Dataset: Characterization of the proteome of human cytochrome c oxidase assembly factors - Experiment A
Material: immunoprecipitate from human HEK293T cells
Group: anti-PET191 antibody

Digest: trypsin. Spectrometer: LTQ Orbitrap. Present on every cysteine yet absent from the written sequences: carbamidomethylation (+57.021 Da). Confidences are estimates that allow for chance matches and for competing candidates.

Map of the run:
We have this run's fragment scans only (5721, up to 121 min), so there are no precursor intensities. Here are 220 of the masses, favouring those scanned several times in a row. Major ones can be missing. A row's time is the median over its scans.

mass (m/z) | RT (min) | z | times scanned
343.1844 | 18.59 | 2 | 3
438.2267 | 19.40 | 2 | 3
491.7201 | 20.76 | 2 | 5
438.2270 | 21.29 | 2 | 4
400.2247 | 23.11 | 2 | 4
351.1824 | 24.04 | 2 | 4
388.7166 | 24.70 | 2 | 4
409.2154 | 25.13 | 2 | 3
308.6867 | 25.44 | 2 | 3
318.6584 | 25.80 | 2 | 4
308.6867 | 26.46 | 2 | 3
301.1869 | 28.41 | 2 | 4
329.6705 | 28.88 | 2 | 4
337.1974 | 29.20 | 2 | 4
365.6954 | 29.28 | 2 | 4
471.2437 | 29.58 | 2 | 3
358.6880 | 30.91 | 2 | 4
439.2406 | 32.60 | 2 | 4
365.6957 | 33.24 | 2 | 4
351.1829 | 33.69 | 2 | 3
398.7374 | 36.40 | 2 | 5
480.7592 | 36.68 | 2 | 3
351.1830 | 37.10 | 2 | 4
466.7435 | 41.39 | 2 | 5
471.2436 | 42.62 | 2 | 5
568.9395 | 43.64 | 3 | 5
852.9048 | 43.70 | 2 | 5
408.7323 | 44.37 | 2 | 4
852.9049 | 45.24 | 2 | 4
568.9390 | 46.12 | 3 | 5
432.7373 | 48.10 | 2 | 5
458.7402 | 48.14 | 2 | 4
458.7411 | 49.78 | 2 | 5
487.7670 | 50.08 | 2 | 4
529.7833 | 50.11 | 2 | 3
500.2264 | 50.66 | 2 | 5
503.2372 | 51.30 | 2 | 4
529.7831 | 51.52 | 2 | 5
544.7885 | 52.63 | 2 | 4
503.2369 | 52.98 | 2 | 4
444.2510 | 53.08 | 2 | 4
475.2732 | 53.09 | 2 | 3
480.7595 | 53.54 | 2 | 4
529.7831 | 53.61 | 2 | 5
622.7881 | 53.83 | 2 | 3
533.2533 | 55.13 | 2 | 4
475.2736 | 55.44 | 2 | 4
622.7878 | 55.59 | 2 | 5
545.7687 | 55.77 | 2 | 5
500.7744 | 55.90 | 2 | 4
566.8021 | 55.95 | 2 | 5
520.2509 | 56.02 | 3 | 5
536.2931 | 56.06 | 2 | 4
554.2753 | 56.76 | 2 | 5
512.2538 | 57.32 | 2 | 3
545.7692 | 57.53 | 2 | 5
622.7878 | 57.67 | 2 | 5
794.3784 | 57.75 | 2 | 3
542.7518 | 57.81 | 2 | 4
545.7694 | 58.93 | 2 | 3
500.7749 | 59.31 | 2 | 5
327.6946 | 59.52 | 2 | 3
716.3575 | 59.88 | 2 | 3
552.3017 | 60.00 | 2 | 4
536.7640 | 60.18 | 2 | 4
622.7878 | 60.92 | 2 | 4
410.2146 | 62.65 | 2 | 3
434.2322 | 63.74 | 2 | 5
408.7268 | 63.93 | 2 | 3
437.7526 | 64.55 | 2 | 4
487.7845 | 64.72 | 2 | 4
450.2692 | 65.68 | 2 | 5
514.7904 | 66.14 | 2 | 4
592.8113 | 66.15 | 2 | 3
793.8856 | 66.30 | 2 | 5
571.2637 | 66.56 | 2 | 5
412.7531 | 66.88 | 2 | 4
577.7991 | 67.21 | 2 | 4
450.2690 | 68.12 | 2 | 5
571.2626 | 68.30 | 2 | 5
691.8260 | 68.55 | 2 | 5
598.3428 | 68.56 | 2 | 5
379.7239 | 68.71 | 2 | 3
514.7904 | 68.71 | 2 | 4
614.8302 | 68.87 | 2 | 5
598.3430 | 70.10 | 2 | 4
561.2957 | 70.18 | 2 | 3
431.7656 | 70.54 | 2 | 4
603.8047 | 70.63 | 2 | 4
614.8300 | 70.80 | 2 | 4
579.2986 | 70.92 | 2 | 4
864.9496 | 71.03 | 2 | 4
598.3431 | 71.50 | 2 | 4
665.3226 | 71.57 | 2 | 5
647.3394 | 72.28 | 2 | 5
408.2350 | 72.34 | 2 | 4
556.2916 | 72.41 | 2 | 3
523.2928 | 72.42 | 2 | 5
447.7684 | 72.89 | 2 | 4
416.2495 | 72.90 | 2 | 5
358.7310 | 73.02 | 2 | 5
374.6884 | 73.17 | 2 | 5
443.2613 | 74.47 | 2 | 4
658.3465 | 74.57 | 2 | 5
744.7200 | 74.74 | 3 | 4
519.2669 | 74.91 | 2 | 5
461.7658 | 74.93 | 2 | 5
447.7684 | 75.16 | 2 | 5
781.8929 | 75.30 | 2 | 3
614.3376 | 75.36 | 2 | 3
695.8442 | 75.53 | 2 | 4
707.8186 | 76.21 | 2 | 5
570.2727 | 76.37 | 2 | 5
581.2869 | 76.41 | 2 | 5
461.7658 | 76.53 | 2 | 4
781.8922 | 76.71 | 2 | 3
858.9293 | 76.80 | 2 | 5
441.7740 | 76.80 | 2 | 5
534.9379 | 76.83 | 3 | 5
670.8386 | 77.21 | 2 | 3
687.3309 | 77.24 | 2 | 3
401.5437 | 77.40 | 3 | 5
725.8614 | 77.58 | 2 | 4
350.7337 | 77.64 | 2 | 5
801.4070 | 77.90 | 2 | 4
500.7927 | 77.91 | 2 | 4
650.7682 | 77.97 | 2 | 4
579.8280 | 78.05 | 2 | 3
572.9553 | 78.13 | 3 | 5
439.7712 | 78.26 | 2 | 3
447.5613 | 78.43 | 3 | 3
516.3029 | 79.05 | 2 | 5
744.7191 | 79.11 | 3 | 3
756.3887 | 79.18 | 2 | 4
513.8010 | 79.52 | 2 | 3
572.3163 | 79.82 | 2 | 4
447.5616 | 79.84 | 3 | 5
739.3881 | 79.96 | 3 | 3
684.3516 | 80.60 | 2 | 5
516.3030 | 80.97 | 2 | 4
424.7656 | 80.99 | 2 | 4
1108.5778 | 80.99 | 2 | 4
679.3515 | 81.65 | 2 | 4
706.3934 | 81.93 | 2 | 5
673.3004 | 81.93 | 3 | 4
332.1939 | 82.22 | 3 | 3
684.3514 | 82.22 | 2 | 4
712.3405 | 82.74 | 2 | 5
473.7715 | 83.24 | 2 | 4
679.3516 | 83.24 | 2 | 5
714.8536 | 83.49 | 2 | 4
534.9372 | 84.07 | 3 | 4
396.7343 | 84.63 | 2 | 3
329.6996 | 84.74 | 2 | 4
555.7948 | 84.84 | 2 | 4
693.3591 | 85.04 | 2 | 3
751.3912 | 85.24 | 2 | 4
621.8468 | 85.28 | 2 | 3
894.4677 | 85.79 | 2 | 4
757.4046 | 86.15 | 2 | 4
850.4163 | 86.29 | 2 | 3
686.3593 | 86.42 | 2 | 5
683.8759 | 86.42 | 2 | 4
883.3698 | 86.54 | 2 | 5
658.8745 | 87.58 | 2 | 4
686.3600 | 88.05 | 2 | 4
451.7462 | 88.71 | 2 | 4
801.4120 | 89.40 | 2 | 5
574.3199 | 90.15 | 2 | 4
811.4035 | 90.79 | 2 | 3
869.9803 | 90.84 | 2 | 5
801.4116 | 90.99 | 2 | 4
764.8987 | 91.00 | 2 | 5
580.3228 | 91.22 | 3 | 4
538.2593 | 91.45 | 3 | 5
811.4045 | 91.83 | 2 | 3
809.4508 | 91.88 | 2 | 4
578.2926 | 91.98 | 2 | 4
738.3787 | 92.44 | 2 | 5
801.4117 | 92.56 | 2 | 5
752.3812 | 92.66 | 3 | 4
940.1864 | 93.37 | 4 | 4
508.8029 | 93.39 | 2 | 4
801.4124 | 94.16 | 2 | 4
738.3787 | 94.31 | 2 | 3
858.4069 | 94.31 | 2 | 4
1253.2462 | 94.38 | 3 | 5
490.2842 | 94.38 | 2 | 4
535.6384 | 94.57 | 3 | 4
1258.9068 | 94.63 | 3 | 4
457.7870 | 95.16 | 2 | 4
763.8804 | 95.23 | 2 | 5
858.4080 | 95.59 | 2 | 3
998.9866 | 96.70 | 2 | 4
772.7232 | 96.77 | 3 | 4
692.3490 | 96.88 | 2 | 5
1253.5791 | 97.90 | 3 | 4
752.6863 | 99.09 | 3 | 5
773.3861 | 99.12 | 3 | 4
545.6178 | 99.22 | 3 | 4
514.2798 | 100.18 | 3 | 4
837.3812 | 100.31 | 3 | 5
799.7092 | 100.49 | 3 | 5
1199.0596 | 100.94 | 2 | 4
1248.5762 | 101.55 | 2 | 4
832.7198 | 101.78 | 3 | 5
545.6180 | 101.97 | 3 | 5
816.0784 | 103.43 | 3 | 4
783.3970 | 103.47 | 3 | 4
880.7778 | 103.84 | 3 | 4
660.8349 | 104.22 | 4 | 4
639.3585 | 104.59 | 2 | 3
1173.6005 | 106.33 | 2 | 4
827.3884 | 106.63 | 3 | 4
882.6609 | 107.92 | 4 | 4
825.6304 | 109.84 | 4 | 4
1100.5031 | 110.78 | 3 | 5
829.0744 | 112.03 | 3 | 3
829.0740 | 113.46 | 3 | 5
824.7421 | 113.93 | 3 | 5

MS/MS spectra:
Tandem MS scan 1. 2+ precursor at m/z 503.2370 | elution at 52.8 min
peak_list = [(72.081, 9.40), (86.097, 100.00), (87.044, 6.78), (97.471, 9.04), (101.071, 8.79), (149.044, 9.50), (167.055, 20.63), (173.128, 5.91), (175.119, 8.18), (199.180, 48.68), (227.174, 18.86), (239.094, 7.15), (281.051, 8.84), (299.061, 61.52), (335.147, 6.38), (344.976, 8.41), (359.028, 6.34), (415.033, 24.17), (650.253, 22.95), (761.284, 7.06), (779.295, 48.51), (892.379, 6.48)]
Fragment assignments: 175.119 [y1] | 335.147 [y2] | 650.253 [y5] | 779.295 [y6] | 892.379 [y7] | 227.174 [b2] | 761.284 [y6-18] | 199.180 [a2] | 86.097 [Imm-L/I]
Peptide call: LLEGEECR (99%)
Protein: Keratin, type II cytoskeletal 2 epidermal (KRT2, P35908) (or a close relative), a common contaminant

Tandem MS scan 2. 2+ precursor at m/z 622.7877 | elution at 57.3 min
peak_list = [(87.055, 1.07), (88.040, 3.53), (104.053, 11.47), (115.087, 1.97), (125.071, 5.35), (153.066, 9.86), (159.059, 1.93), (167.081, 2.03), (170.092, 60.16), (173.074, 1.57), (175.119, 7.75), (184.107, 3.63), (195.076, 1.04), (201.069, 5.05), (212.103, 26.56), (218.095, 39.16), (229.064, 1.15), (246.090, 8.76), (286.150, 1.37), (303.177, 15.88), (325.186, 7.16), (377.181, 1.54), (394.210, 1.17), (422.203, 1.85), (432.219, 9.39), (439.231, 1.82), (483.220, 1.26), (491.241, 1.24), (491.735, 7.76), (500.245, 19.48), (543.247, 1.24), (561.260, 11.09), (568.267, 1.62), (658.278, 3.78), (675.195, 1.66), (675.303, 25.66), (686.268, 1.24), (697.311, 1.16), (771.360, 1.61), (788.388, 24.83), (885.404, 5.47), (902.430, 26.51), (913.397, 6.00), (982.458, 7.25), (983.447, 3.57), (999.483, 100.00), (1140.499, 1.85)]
Fragment assignments: 175.119 [y1] | 303.177 [y2] | 432.219 [y3] | 561.260 [y4] | 675.303 [y5] | 788.388 [y6] | 902.430 [y7] | 999.483 [y8] | 500.245 [y8^2+] | 246.090 [b2] | 286.150 [y2-17] | 543.247 [y4-18] | 658.278 [y5-17] | 771.360 [y6-17] | 885.404 [y7-17] | 982.458 [y8-17] | 491.241 [y8-18^2+] | 491.735 [y8-17^2+] | 229.064 [b2-17] | 87.055 [a1] | 218.095 [a2] | 184.107 [internal PN-28] | 212.103 [internal PN] | 325.186 [internal PNL] | 439.231 [internal PNLN] | 697.311 [internal PNLNEE] | 104.053 [Imm-M]
Peptide call: NMPNLNEEQR (99%)
Protein: Immunoglobulin G-binding protein A (spa, P38507, Staphylococcus aureus), a common contaminant

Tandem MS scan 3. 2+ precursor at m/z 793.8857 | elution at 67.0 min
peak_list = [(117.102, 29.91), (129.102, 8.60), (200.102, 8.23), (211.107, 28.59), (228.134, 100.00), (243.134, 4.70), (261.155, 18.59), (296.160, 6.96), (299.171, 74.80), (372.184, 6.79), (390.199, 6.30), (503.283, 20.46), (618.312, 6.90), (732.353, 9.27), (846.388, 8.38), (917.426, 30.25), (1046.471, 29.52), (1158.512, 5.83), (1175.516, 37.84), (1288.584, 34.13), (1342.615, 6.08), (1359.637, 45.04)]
Fragment assignments: 261.155 [y2] | 390.199 [y3] | 503.283 [y4] | 618.312 [y5] | 732.353 [y6] | 846.388 [y7] | 917.426 [y8] | 1046.471 [y9] | 1175.516 [y10] | 1288.584 [y11] | 1359.637 [y12] | 228.134 [b2] | 299.171 [b3] | 129.102 [y1-18] | 372.184 [y3-18] | 1342.615 [y12-17] | 211.107 [b2-17] | 200.102 [internal QA] | 243.134 [internal LE]
Peptide call: VQALEEANNDLENK (99%)
Protein: Keratin, type I cytoskeletal 9 (KRT9, P35527) (or a close relative), a common contaminant

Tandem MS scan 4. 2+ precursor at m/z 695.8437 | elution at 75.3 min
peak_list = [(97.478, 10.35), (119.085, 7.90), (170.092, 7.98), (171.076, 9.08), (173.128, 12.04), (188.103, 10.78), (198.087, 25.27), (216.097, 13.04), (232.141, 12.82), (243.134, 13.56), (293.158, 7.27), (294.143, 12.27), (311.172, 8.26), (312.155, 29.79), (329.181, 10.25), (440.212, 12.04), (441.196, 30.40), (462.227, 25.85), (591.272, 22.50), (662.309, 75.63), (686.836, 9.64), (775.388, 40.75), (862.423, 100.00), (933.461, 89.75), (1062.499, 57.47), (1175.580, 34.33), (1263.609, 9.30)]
Fragment assignments: 232.141 [y2] | 462.227 [y4] | 591.272 [y5] | 662.309 [y6] | 775.388 [y7] | 862.423 [y8] | 933.461 [y9] | 1062.499 [y10] | 1175.580 [y11] | 216.097 [b2] | 329.181 [b3] | 198.087 [b2-18] | 311.172 [b3-18] | 312.155 [b3-17] | 440.212 [b4-18] | 441.196 [b4-17] | 188.103 [a2] | 686.836 [prec-18^2+] | 243.134 [internal LE]
Peptide call: QSLEASLAETEGR (99%)
Protein: Keratin, type I cytoskeletal 10 (KRT10, P13645) (or a close relative), a common contaminant

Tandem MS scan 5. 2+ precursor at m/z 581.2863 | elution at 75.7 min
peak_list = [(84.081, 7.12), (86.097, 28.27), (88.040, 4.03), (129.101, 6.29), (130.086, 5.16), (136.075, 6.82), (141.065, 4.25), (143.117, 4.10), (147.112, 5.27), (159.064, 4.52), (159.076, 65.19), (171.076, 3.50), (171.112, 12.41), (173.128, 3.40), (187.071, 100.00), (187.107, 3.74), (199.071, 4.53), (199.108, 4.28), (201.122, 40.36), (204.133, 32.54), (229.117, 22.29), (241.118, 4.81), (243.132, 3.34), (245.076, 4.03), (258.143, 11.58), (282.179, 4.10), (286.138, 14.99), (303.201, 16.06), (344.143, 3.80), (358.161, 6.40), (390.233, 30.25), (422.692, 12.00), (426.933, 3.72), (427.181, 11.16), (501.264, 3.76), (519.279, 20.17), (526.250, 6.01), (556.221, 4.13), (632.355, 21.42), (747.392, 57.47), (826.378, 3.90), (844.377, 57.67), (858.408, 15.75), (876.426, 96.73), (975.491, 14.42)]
Fragment assignments: 147.112 [y1] | 204.133 [y2] | 303.201 [y3] | 390.233 [y4] | 519.279 [y5] | 632.355 [y6] | 747.392 [y7] | 876.426 [y8] | 975.491 [y9] | 187.071 [b2] | 286.138 [b3] | 129.101 [y1-18] | 130.086 [y1-17] | 187.107 [y2-17] | 501.264 [y5-18] | 858.408 [y8-18] | 88.040 [a1] | 159.076 [a2] | 258.143 [a3] | 143.117 [internal AV-28] | 171.112 [internal AV] | 201.122 [internal VE-28] | 229.117 [internal VE] | 243.132 [internal LE] | 245.076 [internal ED] | 344.143 [internal VED] | 358.161 [internal EDL] | 84.081 [Imm-K-17] | 86.097 [Imm-L/I]
Peptide call: DAVEDLESVGK (99%)
Protein: Dermcidin (DCD, P81605), a common contaminant

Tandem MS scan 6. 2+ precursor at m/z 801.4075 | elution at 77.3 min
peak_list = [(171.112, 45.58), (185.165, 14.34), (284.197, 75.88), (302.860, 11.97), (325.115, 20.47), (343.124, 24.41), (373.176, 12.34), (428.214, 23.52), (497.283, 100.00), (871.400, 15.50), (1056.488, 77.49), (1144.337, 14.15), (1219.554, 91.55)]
Fragment assignments: 497.283 [y5] | 871.400 [y8] | 1056.488 [y10] | 1219.554 [y11] | 171.112 [b2] | 284.197 [b3]
Peptide call: VALVYGQMNEPPGAR (90%)
Protein: ATP synthase F(1) complex subunit beta, mitochondrial (ATP5F1B, P06576)

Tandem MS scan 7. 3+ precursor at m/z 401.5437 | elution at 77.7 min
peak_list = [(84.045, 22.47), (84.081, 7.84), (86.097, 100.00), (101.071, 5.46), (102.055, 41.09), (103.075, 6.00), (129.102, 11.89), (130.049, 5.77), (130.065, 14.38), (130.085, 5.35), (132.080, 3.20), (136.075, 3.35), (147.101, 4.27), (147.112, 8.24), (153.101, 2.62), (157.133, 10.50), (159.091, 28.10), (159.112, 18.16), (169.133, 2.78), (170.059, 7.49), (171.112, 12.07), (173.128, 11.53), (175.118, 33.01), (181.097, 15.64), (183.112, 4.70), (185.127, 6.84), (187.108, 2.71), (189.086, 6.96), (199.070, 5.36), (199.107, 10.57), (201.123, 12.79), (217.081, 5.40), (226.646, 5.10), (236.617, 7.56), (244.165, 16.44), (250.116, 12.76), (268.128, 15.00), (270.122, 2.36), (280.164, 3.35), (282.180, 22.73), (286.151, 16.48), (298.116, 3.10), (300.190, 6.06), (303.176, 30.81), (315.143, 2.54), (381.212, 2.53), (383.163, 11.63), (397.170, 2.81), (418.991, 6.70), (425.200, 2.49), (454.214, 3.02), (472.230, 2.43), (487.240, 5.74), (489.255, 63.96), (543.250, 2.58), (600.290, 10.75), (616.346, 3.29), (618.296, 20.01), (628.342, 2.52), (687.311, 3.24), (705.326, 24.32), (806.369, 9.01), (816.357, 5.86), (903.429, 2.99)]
Fragment assignments: 175.118 [y1] | 303.176 [y2] | 489.255 [y3] | 618.296 [y4] | 705.326 [y5] | 806.369 [y6] | 903.429 [y7] | 201.123 [b2] | 300.190 [b3] | 286.151 [y2-17] | 472.230 [y3-17] | 236.617 [y3-17^2+] | 600.290 [y4-18] | 687.311 [y5-18] | 183.112 [b2-18] | 282.180 [b3-18] | 173.128 [a2] | 159.112 [internal SV-28] | 171.112 [internal PT-28] | 181.097 [internal PT-18] | 187.108 [internal SV] | 189.086 [internal TS] | 199.070 [internal SE-18] | 199.107 [internal PT] | 217.081 [internal SE] | 315.143 [internal WQ] | 84.045 [Imm-E-18] | 86.097 [Imm-L/I] | 101.071 [Imm-Q] | 102.055 [Imm-E] | 159.091 [Imm-W]
Peptide call: LSVPTSEWQR (99%)

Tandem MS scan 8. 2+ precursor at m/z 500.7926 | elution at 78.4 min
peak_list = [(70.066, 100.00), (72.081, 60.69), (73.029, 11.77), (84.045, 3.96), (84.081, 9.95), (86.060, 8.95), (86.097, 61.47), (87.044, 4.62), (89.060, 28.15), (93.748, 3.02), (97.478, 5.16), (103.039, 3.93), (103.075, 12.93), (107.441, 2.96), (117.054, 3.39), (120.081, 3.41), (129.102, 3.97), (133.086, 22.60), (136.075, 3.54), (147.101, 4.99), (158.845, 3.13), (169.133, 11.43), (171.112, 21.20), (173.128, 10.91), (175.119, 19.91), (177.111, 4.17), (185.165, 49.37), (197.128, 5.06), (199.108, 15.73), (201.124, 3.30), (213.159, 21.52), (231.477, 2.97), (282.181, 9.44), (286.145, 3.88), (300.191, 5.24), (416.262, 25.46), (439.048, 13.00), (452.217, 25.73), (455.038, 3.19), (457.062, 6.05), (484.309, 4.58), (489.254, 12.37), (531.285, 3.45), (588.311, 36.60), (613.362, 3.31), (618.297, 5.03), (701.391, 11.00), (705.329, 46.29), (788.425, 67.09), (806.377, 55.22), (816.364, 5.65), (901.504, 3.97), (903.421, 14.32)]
Fragment assignments: 175.119 [y1] | 416.262 [y4] | 531.285 [y5] | 588.311 [y6] | 701.391 [y7] | 788.425 [y8] | 901.504 [y9] | 213.159 [b2] | 300.191 [b3] | 286.145 [y6-17^2+] | 282.181 [b3-18] | 185.165 [a2] | 171.112 [internal IG] | 173.128 [internal LS-28] | 201.124 [internal LS] | 72.081 [Imm-V] | 86.097 [Imm-L/I]
Peptide call: VLSIGDGIAR (99%)
Protein: ATP synthase F(1) complex subunit alpha, mitochondrial (ATP5F1A, P25705)

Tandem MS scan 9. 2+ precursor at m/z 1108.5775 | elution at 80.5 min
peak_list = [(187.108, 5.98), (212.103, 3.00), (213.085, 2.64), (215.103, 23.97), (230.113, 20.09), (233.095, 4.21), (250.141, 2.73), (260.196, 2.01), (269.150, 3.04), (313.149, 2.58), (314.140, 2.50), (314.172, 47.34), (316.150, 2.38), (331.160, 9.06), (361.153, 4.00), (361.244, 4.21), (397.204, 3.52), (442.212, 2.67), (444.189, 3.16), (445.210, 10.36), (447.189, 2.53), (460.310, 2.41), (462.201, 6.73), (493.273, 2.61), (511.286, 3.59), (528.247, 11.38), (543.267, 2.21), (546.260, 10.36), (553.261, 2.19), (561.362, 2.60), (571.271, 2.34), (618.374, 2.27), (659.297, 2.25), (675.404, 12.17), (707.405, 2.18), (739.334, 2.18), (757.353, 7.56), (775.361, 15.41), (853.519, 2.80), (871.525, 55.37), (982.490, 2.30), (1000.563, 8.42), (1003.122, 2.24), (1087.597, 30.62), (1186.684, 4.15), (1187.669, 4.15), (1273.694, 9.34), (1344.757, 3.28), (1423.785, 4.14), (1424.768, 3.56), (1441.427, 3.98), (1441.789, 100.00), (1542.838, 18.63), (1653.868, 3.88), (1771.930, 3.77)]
Fragment assignments: 260.196 [y2] | 361.244 [y3] | 460.310 [y4] | 561.362 [y5] | 618.374 [y6] | 675.404 [y7] | 871.525 [y9] | 1000.563 [y10] | 1087.597 [y11] | 1186.684 [y12] | 1273.694 [y13] | 1344.757 [y14] | 1441.789 [y15] | 1542.838 [y16] | 1771.930 [y18] | 215.103 [b2] | 314.172 [b3] | 445.210 [b4] | 546.260 [b5] | 775.361 [b7] | 853.519 [y9-18] | 1423.785 [y15-18] | 1424.768 [y15-17] | 1653.868 [y17-17] | 528.247 [b5-18] | 757.353 [b7-18] | 187.108 [a2] | 212.103 [internal TQ-18] | 230.113 [internal TQ] | 233.095 [internal MT] | 313.149 [internal TQT-18] | 316.150 [internal VSE] | 331.160 [internal TQT] | 361.153 [internal MTQ] | 462.201 [internal MTQT] | 511.286 [internal PVGGTV] | 571.271 [internal PASVSE]
Peptide call: DVVMTQTPASVSEPVGGTVTIK (99%)

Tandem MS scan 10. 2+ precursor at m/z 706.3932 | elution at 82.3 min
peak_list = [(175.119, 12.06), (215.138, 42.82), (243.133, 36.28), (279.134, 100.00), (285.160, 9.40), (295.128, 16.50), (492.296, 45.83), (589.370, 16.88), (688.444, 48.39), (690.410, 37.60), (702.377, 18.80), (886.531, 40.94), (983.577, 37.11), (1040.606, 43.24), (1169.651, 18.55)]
Fragment assignments: 175.119 [y1] | 589.370 [y5] | 690.410 [y6] | 886.531 [y8] | 983.577 [y9] | 492.296 [y9^2+] | 1040.606 [y10] | 1169.651 [y11] | 243.133 [b2] | 215.138 [a2]
Peptide call: LEEGPPVTTVLTR (99%)
Protein: Pyruvate dehydrogenase E1 component subunit alpha, somatic form, mitochondrial (PDHA1, P08559) (or a close relative)

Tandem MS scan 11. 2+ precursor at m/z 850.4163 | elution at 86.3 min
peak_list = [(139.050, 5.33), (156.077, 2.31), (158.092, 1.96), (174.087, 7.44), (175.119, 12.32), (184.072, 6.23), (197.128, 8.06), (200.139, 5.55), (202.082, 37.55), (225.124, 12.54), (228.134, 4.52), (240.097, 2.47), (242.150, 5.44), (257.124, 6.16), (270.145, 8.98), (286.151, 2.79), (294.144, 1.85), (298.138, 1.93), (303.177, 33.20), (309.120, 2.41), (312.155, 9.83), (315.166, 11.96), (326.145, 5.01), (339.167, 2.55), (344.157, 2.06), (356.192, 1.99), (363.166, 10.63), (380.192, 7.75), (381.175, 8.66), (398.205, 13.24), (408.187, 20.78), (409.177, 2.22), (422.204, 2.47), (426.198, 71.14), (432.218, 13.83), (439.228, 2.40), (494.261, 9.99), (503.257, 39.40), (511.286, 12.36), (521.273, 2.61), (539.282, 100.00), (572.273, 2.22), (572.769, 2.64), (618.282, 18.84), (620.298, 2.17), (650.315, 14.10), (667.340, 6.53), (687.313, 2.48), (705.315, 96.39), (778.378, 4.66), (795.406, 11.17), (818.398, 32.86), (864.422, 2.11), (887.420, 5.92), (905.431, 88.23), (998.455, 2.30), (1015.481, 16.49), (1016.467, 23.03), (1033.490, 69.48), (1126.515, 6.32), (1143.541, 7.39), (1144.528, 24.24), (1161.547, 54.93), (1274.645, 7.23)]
Fragment assignments: 175.119 [y1] | 303.177 [y2] | 432.218 [y3] | 503.257 [y4] | 618.282 [y5] | 705.315 [y6] | 818.398 [y7] | 905.431 [y8] | 1033.490 [y9] | 1161.547 [y10] | 225.124 [b2] | 312.155 [b3] | 426.198 [b4] | 539.282 [b5] | 667.340 [b6] | 795.406 [b7] | 158.092 [y1-17] | 286.151 [y2-17] | 887.420 [y8-18] | 1015.481 [y9-18] | 1016.467 [y9-17] | 1143.541 [y10-18] | 1144.528 [y10-17] | 572.273 [y10-18^2+] | 572.769 [y10-17^2+] | 294.144 [b3-18] | 408.187 [b4-18] | 521.273 [b5-18] | 650.315 [b6-17] | 778.378 [b7-17] | 864.422 [b8-18] | 197.128 [a2] | 398.205 [a4] | 511.286 [a5] | 174.087 [internal SN-28] | 184.072 [internal SN-18] | 200.139 [internal NL-28] | 202.082 [internal SN] | 228.134 [internal NL] | 242.150 [internal LQ] | 257.124 [internal QQ] | 315.166 [internal ISN] | 326.145 [internal QQS-18] | 344.157 [internal QQS] | 356.192 [internal NLQ]
Peptide call: [-17.0265]-QISNLQQSISDAEQR (99%)
Protein: Keratin, type II cytoskeletal 1 (KRT1, P04264) (or a close relative), a common contaminant

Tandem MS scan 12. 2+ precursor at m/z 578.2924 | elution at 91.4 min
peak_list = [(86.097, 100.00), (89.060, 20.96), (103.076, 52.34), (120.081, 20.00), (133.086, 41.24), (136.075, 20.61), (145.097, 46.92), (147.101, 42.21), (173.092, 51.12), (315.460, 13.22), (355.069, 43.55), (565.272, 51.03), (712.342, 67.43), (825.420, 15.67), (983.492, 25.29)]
Fragment assignments: 565.272 [y5] | 712.342 [y6] | 825.420 [y7] | 983.492 [y9] | 173.092 [b2] | 145.097 [a2] | 86.097 [Imm-L/I] | 120.081 [Imm-F]
Peptide call: TAGTLFGEGFR (90%)
Protein: ATPase family AAA domain-containing protein 3A (ATAD3A, Q9NVI7) (or a close relative)

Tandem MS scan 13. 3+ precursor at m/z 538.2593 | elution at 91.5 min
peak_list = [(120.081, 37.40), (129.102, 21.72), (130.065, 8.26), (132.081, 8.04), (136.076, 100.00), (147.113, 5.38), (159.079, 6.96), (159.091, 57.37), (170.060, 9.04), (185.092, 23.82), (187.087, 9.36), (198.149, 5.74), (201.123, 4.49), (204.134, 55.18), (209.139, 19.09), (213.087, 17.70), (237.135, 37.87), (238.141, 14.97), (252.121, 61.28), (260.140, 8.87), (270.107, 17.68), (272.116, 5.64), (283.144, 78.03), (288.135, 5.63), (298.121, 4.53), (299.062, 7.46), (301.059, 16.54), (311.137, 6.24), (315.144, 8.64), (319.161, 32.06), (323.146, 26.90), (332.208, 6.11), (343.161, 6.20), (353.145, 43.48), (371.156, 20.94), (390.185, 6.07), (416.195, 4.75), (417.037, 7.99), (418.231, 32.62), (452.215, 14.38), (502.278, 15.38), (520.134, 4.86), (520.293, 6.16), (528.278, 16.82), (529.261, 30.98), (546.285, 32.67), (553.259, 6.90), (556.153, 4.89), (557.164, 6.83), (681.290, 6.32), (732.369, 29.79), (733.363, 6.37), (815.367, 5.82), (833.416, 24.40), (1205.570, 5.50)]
Fragment assignments: 147.113 [y1] | 204.134 [y2] | 319.161 [y3] | 418.231 [y4] | 546.285 [y5] | 732.369 [y6] | 833.416 [y7] | 1205.570 [y11] | 311.137 [b2] | 681.290 [b6] | 129.102 [y1-18] | 528.278 [y5-18] | 529.261 [y5-17] | 390.185 [b3-18] | 283.144 [a2] | 185.092 [internal PD-28] | 201.123 [internal TV] | 213.087 [internal PD] | 260.140 [internal TW-28] | 270.107 [internal PDG] | 288.135 [internal TW] | 315.144 [internal WQ] | 343.161 [internal QVD] | 371.156 [internal PDGT] | 416.195 [internal TWQ] | 120.081 [Imm-F] | 136.076 [Imm-Y] | 159.091 [Imm-W]
Peptide call: YFPDGTVTWQVDGK (99%)

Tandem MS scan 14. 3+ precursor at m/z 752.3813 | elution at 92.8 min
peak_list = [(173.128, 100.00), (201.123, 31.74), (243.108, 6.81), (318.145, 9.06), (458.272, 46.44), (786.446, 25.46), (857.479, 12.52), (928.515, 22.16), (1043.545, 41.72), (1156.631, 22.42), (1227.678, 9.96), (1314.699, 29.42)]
Fragment assignments: 458.272 [y4] | 786.446 [y7] | 857.479 [y8] | 928.515 [y9] | 1043.545 [y10] | 1156.631 [y11] | 1227.678 [y12] | 1314.699 [y13] | 201.123 [b2] | 173.128 [a2] | 243.108 [internal NQ]
Peptide call: TVTSFYNQSAIDAAAEKPSVR (90%)
Protein: Branched-chain alpha-ketoacid dehydrogenase kinase (BCKDK, O14874)

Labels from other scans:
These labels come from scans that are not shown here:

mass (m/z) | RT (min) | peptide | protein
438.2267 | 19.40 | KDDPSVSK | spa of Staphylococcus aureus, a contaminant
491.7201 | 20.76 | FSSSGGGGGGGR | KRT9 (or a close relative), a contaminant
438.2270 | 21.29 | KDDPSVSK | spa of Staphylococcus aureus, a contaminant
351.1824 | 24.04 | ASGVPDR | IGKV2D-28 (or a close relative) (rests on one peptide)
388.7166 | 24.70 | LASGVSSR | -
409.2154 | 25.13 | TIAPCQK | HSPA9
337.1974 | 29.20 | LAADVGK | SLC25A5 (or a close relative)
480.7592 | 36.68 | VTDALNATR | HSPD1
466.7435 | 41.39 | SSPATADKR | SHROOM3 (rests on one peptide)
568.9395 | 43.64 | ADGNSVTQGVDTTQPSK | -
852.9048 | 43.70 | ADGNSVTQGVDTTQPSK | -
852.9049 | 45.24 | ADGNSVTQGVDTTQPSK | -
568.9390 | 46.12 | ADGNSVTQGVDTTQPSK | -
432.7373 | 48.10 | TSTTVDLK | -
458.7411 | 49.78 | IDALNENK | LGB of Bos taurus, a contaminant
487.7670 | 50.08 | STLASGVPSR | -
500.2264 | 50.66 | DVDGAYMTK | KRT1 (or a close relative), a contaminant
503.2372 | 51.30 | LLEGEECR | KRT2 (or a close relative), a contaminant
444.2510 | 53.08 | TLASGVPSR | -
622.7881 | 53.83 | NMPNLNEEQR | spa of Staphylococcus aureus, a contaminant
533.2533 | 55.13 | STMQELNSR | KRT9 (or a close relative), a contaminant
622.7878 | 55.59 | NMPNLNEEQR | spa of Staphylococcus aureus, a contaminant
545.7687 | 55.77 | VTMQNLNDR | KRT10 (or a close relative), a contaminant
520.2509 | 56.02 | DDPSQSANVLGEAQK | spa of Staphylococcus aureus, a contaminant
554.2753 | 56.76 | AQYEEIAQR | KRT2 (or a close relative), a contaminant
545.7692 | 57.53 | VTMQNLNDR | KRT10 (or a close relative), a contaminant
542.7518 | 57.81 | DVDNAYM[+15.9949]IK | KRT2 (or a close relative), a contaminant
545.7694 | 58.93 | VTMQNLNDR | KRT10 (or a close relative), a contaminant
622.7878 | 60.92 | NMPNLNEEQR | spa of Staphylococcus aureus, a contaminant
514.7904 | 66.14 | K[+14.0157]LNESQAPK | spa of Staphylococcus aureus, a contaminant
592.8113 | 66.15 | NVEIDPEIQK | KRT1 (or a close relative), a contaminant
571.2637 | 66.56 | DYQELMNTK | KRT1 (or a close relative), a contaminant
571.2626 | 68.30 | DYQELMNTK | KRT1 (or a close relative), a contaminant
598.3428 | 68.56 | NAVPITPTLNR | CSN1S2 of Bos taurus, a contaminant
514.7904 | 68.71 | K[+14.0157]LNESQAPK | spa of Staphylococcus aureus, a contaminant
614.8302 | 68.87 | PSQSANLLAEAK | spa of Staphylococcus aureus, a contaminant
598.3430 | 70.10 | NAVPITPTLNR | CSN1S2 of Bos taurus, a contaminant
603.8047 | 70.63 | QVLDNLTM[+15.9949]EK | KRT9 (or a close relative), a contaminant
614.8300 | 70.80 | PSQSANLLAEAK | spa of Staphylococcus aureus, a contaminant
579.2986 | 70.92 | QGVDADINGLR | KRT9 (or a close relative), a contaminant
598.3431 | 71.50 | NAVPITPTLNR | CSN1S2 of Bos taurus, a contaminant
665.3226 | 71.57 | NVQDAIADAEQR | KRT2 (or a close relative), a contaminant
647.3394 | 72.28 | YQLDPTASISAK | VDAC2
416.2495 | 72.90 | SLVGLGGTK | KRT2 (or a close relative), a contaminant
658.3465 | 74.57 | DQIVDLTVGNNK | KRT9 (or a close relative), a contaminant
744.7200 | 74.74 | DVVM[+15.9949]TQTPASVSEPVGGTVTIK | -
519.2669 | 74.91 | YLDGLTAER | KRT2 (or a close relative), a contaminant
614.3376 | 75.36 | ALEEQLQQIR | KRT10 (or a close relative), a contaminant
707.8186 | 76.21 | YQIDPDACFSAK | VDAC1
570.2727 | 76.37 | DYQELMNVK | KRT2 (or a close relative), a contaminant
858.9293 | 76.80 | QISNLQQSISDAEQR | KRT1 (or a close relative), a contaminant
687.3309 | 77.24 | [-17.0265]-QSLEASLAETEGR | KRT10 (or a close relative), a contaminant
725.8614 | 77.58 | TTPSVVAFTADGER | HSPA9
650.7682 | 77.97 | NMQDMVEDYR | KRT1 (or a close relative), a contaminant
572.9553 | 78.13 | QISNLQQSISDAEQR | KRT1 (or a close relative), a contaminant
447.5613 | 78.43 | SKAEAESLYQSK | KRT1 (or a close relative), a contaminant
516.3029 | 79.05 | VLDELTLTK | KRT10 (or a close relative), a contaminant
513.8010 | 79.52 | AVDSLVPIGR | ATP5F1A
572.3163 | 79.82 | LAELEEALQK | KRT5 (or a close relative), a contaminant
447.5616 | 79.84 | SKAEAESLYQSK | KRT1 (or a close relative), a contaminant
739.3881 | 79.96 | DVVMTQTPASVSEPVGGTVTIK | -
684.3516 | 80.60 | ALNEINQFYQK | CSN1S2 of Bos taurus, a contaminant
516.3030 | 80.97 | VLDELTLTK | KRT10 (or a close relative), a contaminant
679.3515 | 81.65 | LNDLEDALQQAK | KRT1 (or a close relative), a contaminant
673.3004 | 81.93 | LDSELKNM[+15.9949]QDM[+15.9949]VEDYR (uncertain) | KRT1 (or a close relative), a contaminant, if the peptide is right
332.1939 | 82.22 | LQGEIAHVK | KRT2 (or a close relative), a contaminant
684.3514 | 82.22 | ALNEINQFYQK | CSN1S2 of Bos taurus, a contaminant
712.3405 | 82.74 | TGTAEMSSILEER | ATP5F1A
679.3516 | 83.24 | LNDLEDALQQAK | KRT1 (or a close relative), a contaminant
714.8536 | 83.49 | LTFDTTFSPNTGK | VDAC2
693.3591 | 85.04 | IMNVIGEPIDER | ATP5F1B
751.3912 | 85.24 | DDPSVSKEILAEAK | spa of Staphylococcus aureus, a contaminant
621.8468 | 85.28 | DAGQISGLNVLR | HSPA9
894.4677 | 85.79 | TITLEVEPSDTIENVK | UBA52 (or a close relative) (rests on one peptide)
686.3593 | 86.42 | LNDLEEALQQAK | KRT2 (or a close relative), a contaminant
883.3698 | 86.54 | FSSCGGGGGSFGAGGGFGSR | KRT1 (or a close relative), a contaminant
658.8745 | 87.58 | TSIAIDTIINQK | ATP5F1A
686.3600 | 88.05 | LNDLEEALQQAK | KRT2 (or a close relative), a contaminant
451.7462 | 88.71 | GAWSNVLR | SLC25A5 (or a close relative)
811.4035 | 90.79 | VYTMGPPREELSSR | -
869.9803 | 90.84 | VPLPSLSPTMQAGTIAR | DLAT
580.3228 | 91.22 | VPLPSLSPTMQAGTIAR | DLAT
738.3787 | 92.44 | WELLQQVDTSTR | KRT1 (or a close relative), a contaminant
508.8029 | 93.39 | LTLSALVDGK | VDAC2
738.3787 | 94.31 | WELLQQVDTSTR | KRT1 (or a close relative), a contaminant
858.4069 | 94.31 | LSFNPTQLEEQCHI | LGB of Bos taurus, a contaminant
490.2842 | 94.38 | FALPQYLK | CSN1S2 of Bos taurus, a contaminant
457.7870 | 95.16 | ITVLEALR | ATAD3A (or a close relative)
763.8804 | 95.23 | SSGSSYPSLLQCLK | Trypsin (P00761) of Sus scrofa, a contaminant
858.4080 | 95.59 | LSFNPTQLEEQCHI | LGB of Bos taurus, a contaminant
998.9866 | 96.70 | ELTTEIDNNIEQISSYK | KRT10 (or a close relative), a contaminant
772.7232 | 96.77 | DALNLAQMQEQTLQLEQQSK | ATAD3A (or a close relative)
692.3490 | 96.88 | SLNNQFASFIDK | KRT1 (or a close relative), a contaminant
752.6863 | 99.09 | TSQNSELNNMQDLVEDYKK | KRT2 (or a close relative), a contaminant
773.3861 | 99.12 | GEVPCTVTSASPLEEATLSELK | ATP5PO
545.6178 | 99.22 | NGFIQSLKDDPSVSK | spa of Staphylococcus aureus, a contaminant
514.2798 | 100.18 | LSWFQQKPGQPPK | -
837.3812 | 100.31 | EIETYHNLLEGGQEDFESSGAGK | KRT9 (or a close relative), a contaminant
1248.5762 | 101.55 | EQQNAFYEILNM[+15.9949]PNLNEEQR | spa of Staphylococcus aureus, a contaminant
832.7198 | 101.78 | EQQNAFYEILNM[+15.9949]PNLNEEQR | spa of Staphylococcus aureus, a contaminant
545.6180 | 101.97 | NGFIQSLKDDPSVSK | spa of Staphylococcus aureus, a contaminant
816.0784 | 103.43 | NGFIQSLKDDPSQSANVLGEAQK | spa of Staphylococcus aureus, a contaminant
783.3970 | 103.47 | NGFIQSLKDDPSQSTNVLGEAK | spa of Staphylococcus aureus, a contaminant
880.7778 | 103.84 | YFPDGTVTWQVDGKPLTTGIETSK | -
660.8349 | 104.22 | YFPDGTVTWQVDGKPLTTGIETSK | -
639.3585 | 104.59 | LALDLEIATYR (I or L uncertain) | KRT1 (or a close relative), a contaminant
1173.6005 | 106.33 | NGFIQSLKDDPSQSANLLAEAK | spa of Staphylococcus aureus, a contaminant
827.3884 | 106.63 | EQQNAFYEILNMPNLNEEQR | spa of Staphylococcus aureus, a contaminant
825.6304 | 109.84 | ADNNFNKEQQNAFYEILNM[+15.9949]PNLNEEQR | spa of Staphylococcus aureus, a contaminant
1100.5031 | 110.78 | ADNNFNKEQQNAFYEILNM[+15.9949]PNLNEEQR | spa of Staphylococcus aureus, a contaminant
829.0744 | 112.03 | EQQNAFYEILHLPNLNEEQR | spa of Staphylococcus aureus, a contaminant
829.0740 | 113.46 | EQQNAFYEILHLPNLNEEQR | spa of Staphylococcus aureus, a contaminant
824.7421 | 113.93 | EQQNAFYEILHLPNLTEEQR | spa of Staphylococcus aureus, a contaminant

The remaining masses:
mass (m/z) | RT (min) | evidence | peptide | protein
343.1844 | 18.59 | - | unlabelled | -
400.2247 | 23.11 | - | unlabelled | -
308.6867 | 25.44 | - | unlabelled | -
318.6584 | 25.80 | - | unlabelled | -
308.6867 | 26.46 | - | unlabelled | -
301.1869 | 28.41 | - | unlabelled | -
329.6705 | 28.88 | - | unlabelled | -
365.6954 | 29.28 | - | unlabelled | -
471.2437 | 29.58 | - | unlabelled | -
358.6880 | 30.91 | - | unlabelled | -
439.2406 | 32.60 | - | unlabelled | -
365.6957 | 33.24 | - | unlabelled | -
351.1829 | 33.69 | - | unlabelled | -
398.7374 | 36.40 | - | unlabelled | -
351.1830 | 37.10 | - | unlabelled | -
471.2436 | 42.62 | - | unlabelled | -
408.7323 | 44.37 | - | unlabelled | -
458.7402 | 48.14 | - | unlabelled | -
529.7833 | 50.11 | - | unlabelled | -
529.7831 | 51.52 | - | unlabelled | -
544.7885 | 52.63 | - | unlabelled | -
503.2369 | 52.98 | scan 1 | LLEGEECR | KRT2 (or a close relative), a contaminant
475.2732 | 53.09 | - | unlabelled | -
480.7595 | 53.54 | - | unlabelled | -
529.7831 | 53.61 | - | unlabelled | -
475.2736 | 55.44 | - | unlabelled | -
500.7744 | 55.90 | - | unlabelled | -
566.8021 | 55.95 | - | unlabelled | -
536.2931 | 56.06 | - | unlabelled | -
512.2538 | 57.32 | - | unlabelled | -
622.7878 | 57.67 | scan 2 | NMPNLNEEQR | spa of Staphylococcus aureus, a contaminant
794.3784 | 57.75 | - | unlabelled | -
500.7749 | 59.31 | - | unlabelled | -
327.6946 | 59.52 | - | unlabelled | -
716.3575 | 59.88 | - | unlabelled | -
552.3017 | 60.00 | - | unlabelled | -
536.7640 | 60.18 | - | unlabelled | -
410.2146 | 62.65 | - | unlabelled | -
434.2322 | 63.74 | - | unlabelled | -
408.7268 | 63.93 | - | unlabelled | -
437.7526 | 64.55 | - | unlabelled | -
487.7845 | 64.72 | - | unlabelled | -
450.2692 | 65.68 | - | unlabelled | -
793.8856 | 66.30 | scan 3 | VQALEEANNDLENK | KRT9 (or a close relative), a contaminant
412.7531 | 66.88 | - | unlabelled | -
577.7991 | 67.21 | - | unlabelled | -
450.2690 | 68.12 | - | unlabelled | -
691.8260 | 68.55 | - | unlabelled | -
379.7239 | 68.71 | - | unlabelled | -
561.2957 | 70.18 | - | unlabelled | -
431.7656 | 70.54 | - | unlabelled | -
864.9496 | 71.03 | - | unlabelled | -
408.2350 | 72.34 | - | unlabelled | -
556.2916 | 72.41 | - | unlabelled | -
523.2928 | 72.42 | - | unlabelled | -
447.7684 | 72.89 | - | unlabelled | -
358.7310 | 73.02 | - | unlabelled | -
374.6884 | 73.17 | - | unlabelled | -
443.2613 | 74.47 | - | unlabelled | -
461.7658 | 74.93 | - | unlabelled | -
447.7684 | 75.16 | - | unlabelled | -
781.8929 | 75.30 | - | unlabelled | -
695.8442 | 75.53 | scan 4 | QSLEASLAETEGR | KRT10 (or a close relative), a contaminant
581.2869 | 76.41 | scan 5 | DAVEDLESVGK | DCD, a contaminant
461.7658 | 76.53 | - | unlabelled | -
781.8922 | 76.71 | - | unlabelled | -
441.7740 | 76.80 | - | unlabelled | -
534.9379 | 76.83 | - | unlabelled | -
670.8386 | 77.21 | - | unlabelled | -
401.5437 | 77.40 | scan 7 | LSVPTSEWQR | -
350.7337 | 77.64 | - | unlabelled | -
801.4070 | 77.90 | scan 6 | VALVYGQMNEPPGAR | ATP5F1B
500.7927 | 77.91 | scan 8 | VLSIGDGIAR | ATP5F1A
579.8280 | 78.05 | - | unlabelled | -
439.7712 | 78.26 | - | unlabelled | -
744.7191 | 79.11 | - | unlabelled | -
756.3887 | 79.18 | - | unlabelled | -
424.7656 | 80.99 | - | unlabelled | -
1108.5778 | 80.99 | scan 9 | DVVMTQTPASVSEPVGGTVTIK | -
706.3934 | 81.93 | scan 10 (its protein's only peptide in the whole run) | LEEGPPVTTVLTR | PDHA1 (or a close relative) (rests on one peptide)
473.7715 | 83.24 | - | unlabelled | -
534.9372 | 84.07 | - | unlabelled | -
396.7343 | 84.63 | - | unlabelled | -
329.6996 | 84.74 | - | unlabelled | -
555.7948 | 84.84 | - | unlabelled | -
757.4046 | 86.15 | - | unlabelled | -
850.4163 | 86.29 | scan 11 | [-17.0265]-QISNLQQSISDAEQR | KRT1 (or a close relative), a contaminant
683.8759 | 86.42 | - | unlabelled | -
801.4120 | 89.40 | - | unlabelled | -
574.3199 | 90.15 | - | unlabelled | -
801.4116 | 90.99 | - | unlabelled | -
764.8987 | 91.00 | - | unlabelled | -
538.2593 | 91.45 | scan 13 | YFPDGTVTWQVDGK | -
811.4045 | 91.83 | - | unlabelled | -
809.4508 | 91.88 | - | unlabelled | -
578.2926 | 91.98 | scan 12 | TAGTLFGEGFR | ATAD3A (or a close relative)
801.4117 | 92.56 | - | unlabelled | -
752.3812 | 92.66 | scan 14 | TVTSFYNQSAIDAAAEKPSVR | BCKDK
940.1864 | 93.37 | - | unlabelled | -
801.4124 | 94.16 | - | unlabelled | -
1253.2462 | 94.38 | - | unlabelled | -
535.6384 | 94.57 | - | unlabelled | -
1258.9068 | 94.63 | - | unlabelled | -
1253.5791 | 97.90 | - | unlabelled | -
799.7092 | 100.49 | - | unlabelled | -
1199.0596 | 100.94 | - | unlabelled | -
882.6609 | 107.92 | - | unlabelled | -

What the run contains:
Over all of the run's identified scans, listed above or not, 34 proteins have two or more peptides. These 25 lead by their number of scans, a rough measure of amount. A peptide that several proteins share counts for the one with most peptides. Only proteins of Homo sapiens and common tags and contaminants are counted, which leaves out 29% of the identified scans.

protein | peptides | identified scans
Immunoglobulin G-binding protein A (spa, P38507, Staphylococcus aureus), a common contaminant | 37 | 837
Keratin, type II cytoskeletal 1 (KRT1, P04264), a common contaminant | 29 | 313
Keratin, type I cytoskeletal 10 (KRT10, P13645), a common contaminant | 19 | 217
Trypsin (P00761, Sus scrofa), a common contaminant | 8 | 118
Keratin, type II cytoskeletal 2 epidermal (KRT2, P35908), a common contaminant | 17 | 78
Keratin, type I cytoskeletal 9 (KRT9, P35527), a common contaminant | 16 | 73
ATP synthase F(1) complex subunit alpha, mitochondrial (ATP5F1A, P25705) | 11 | 38
Alpha-S2-casein (CSN1S2, P02663, Bos taurus), a common contaminant | 3 | 26
ATPase family AAA domain-containing protein 3A (ATAD3A, Q9NVI7) | 8 | 20
Beta-casein (CSN2, P02666, Bos taurus), a common contaminant | 4 | 16
Stress-70 protein, mitochondrial (HSPA9, P38646) | 10 | 15
Dihydrolipoyllysine-residue acetyltransferase component of pyruvate dehydrogenase complex, mitochondrial (DLAT, P10515) | 7 | 15
Beta-lactoglobulin (LGB, P02754, Bos taurus), a common contaminant | 6 | 15
Dermcidin (DCD, P81605), a common contaminant | 4 | 15
Non-selective voltage-gated ion channel VDAC2 (VDAC2, P45880) | 4 | 12
ATP synthase F(1) complex subunit beta, mitochondrial (ATP5F1B, P06576) | 4 | 11
Branched-chain alpha-ketoacid dehydrogenase kinase (BCKDK, O14874) | 2 | 10
Prohibitin 1 (PHB1, P35232) | 5 | 8
Alpha-S1-casein (CSN1S1, P02662, Bos taurus), a common contaminant | 4 | 8
Keratin, type II cytoskeletal 5 (KRT5, P13647), a common contaminant | 3 | 8
Keratin, type I cytoskeletal 14 (KRT14, P02533), a common contaminant | 3 | 8
Non-selective voltage-gated ion channel VDAC1 (VDAC1, P21796) | 4 | 7
60 kDa heat shock protein, mitochondrial (HSPD1, P10809) | 4 | 6
ADP/ATP translocase 2 (SLC25A5, P05141) (or a close relative) | 3 | 5
General transcription factor II-I (GTF2I, P78347) | 3 | 5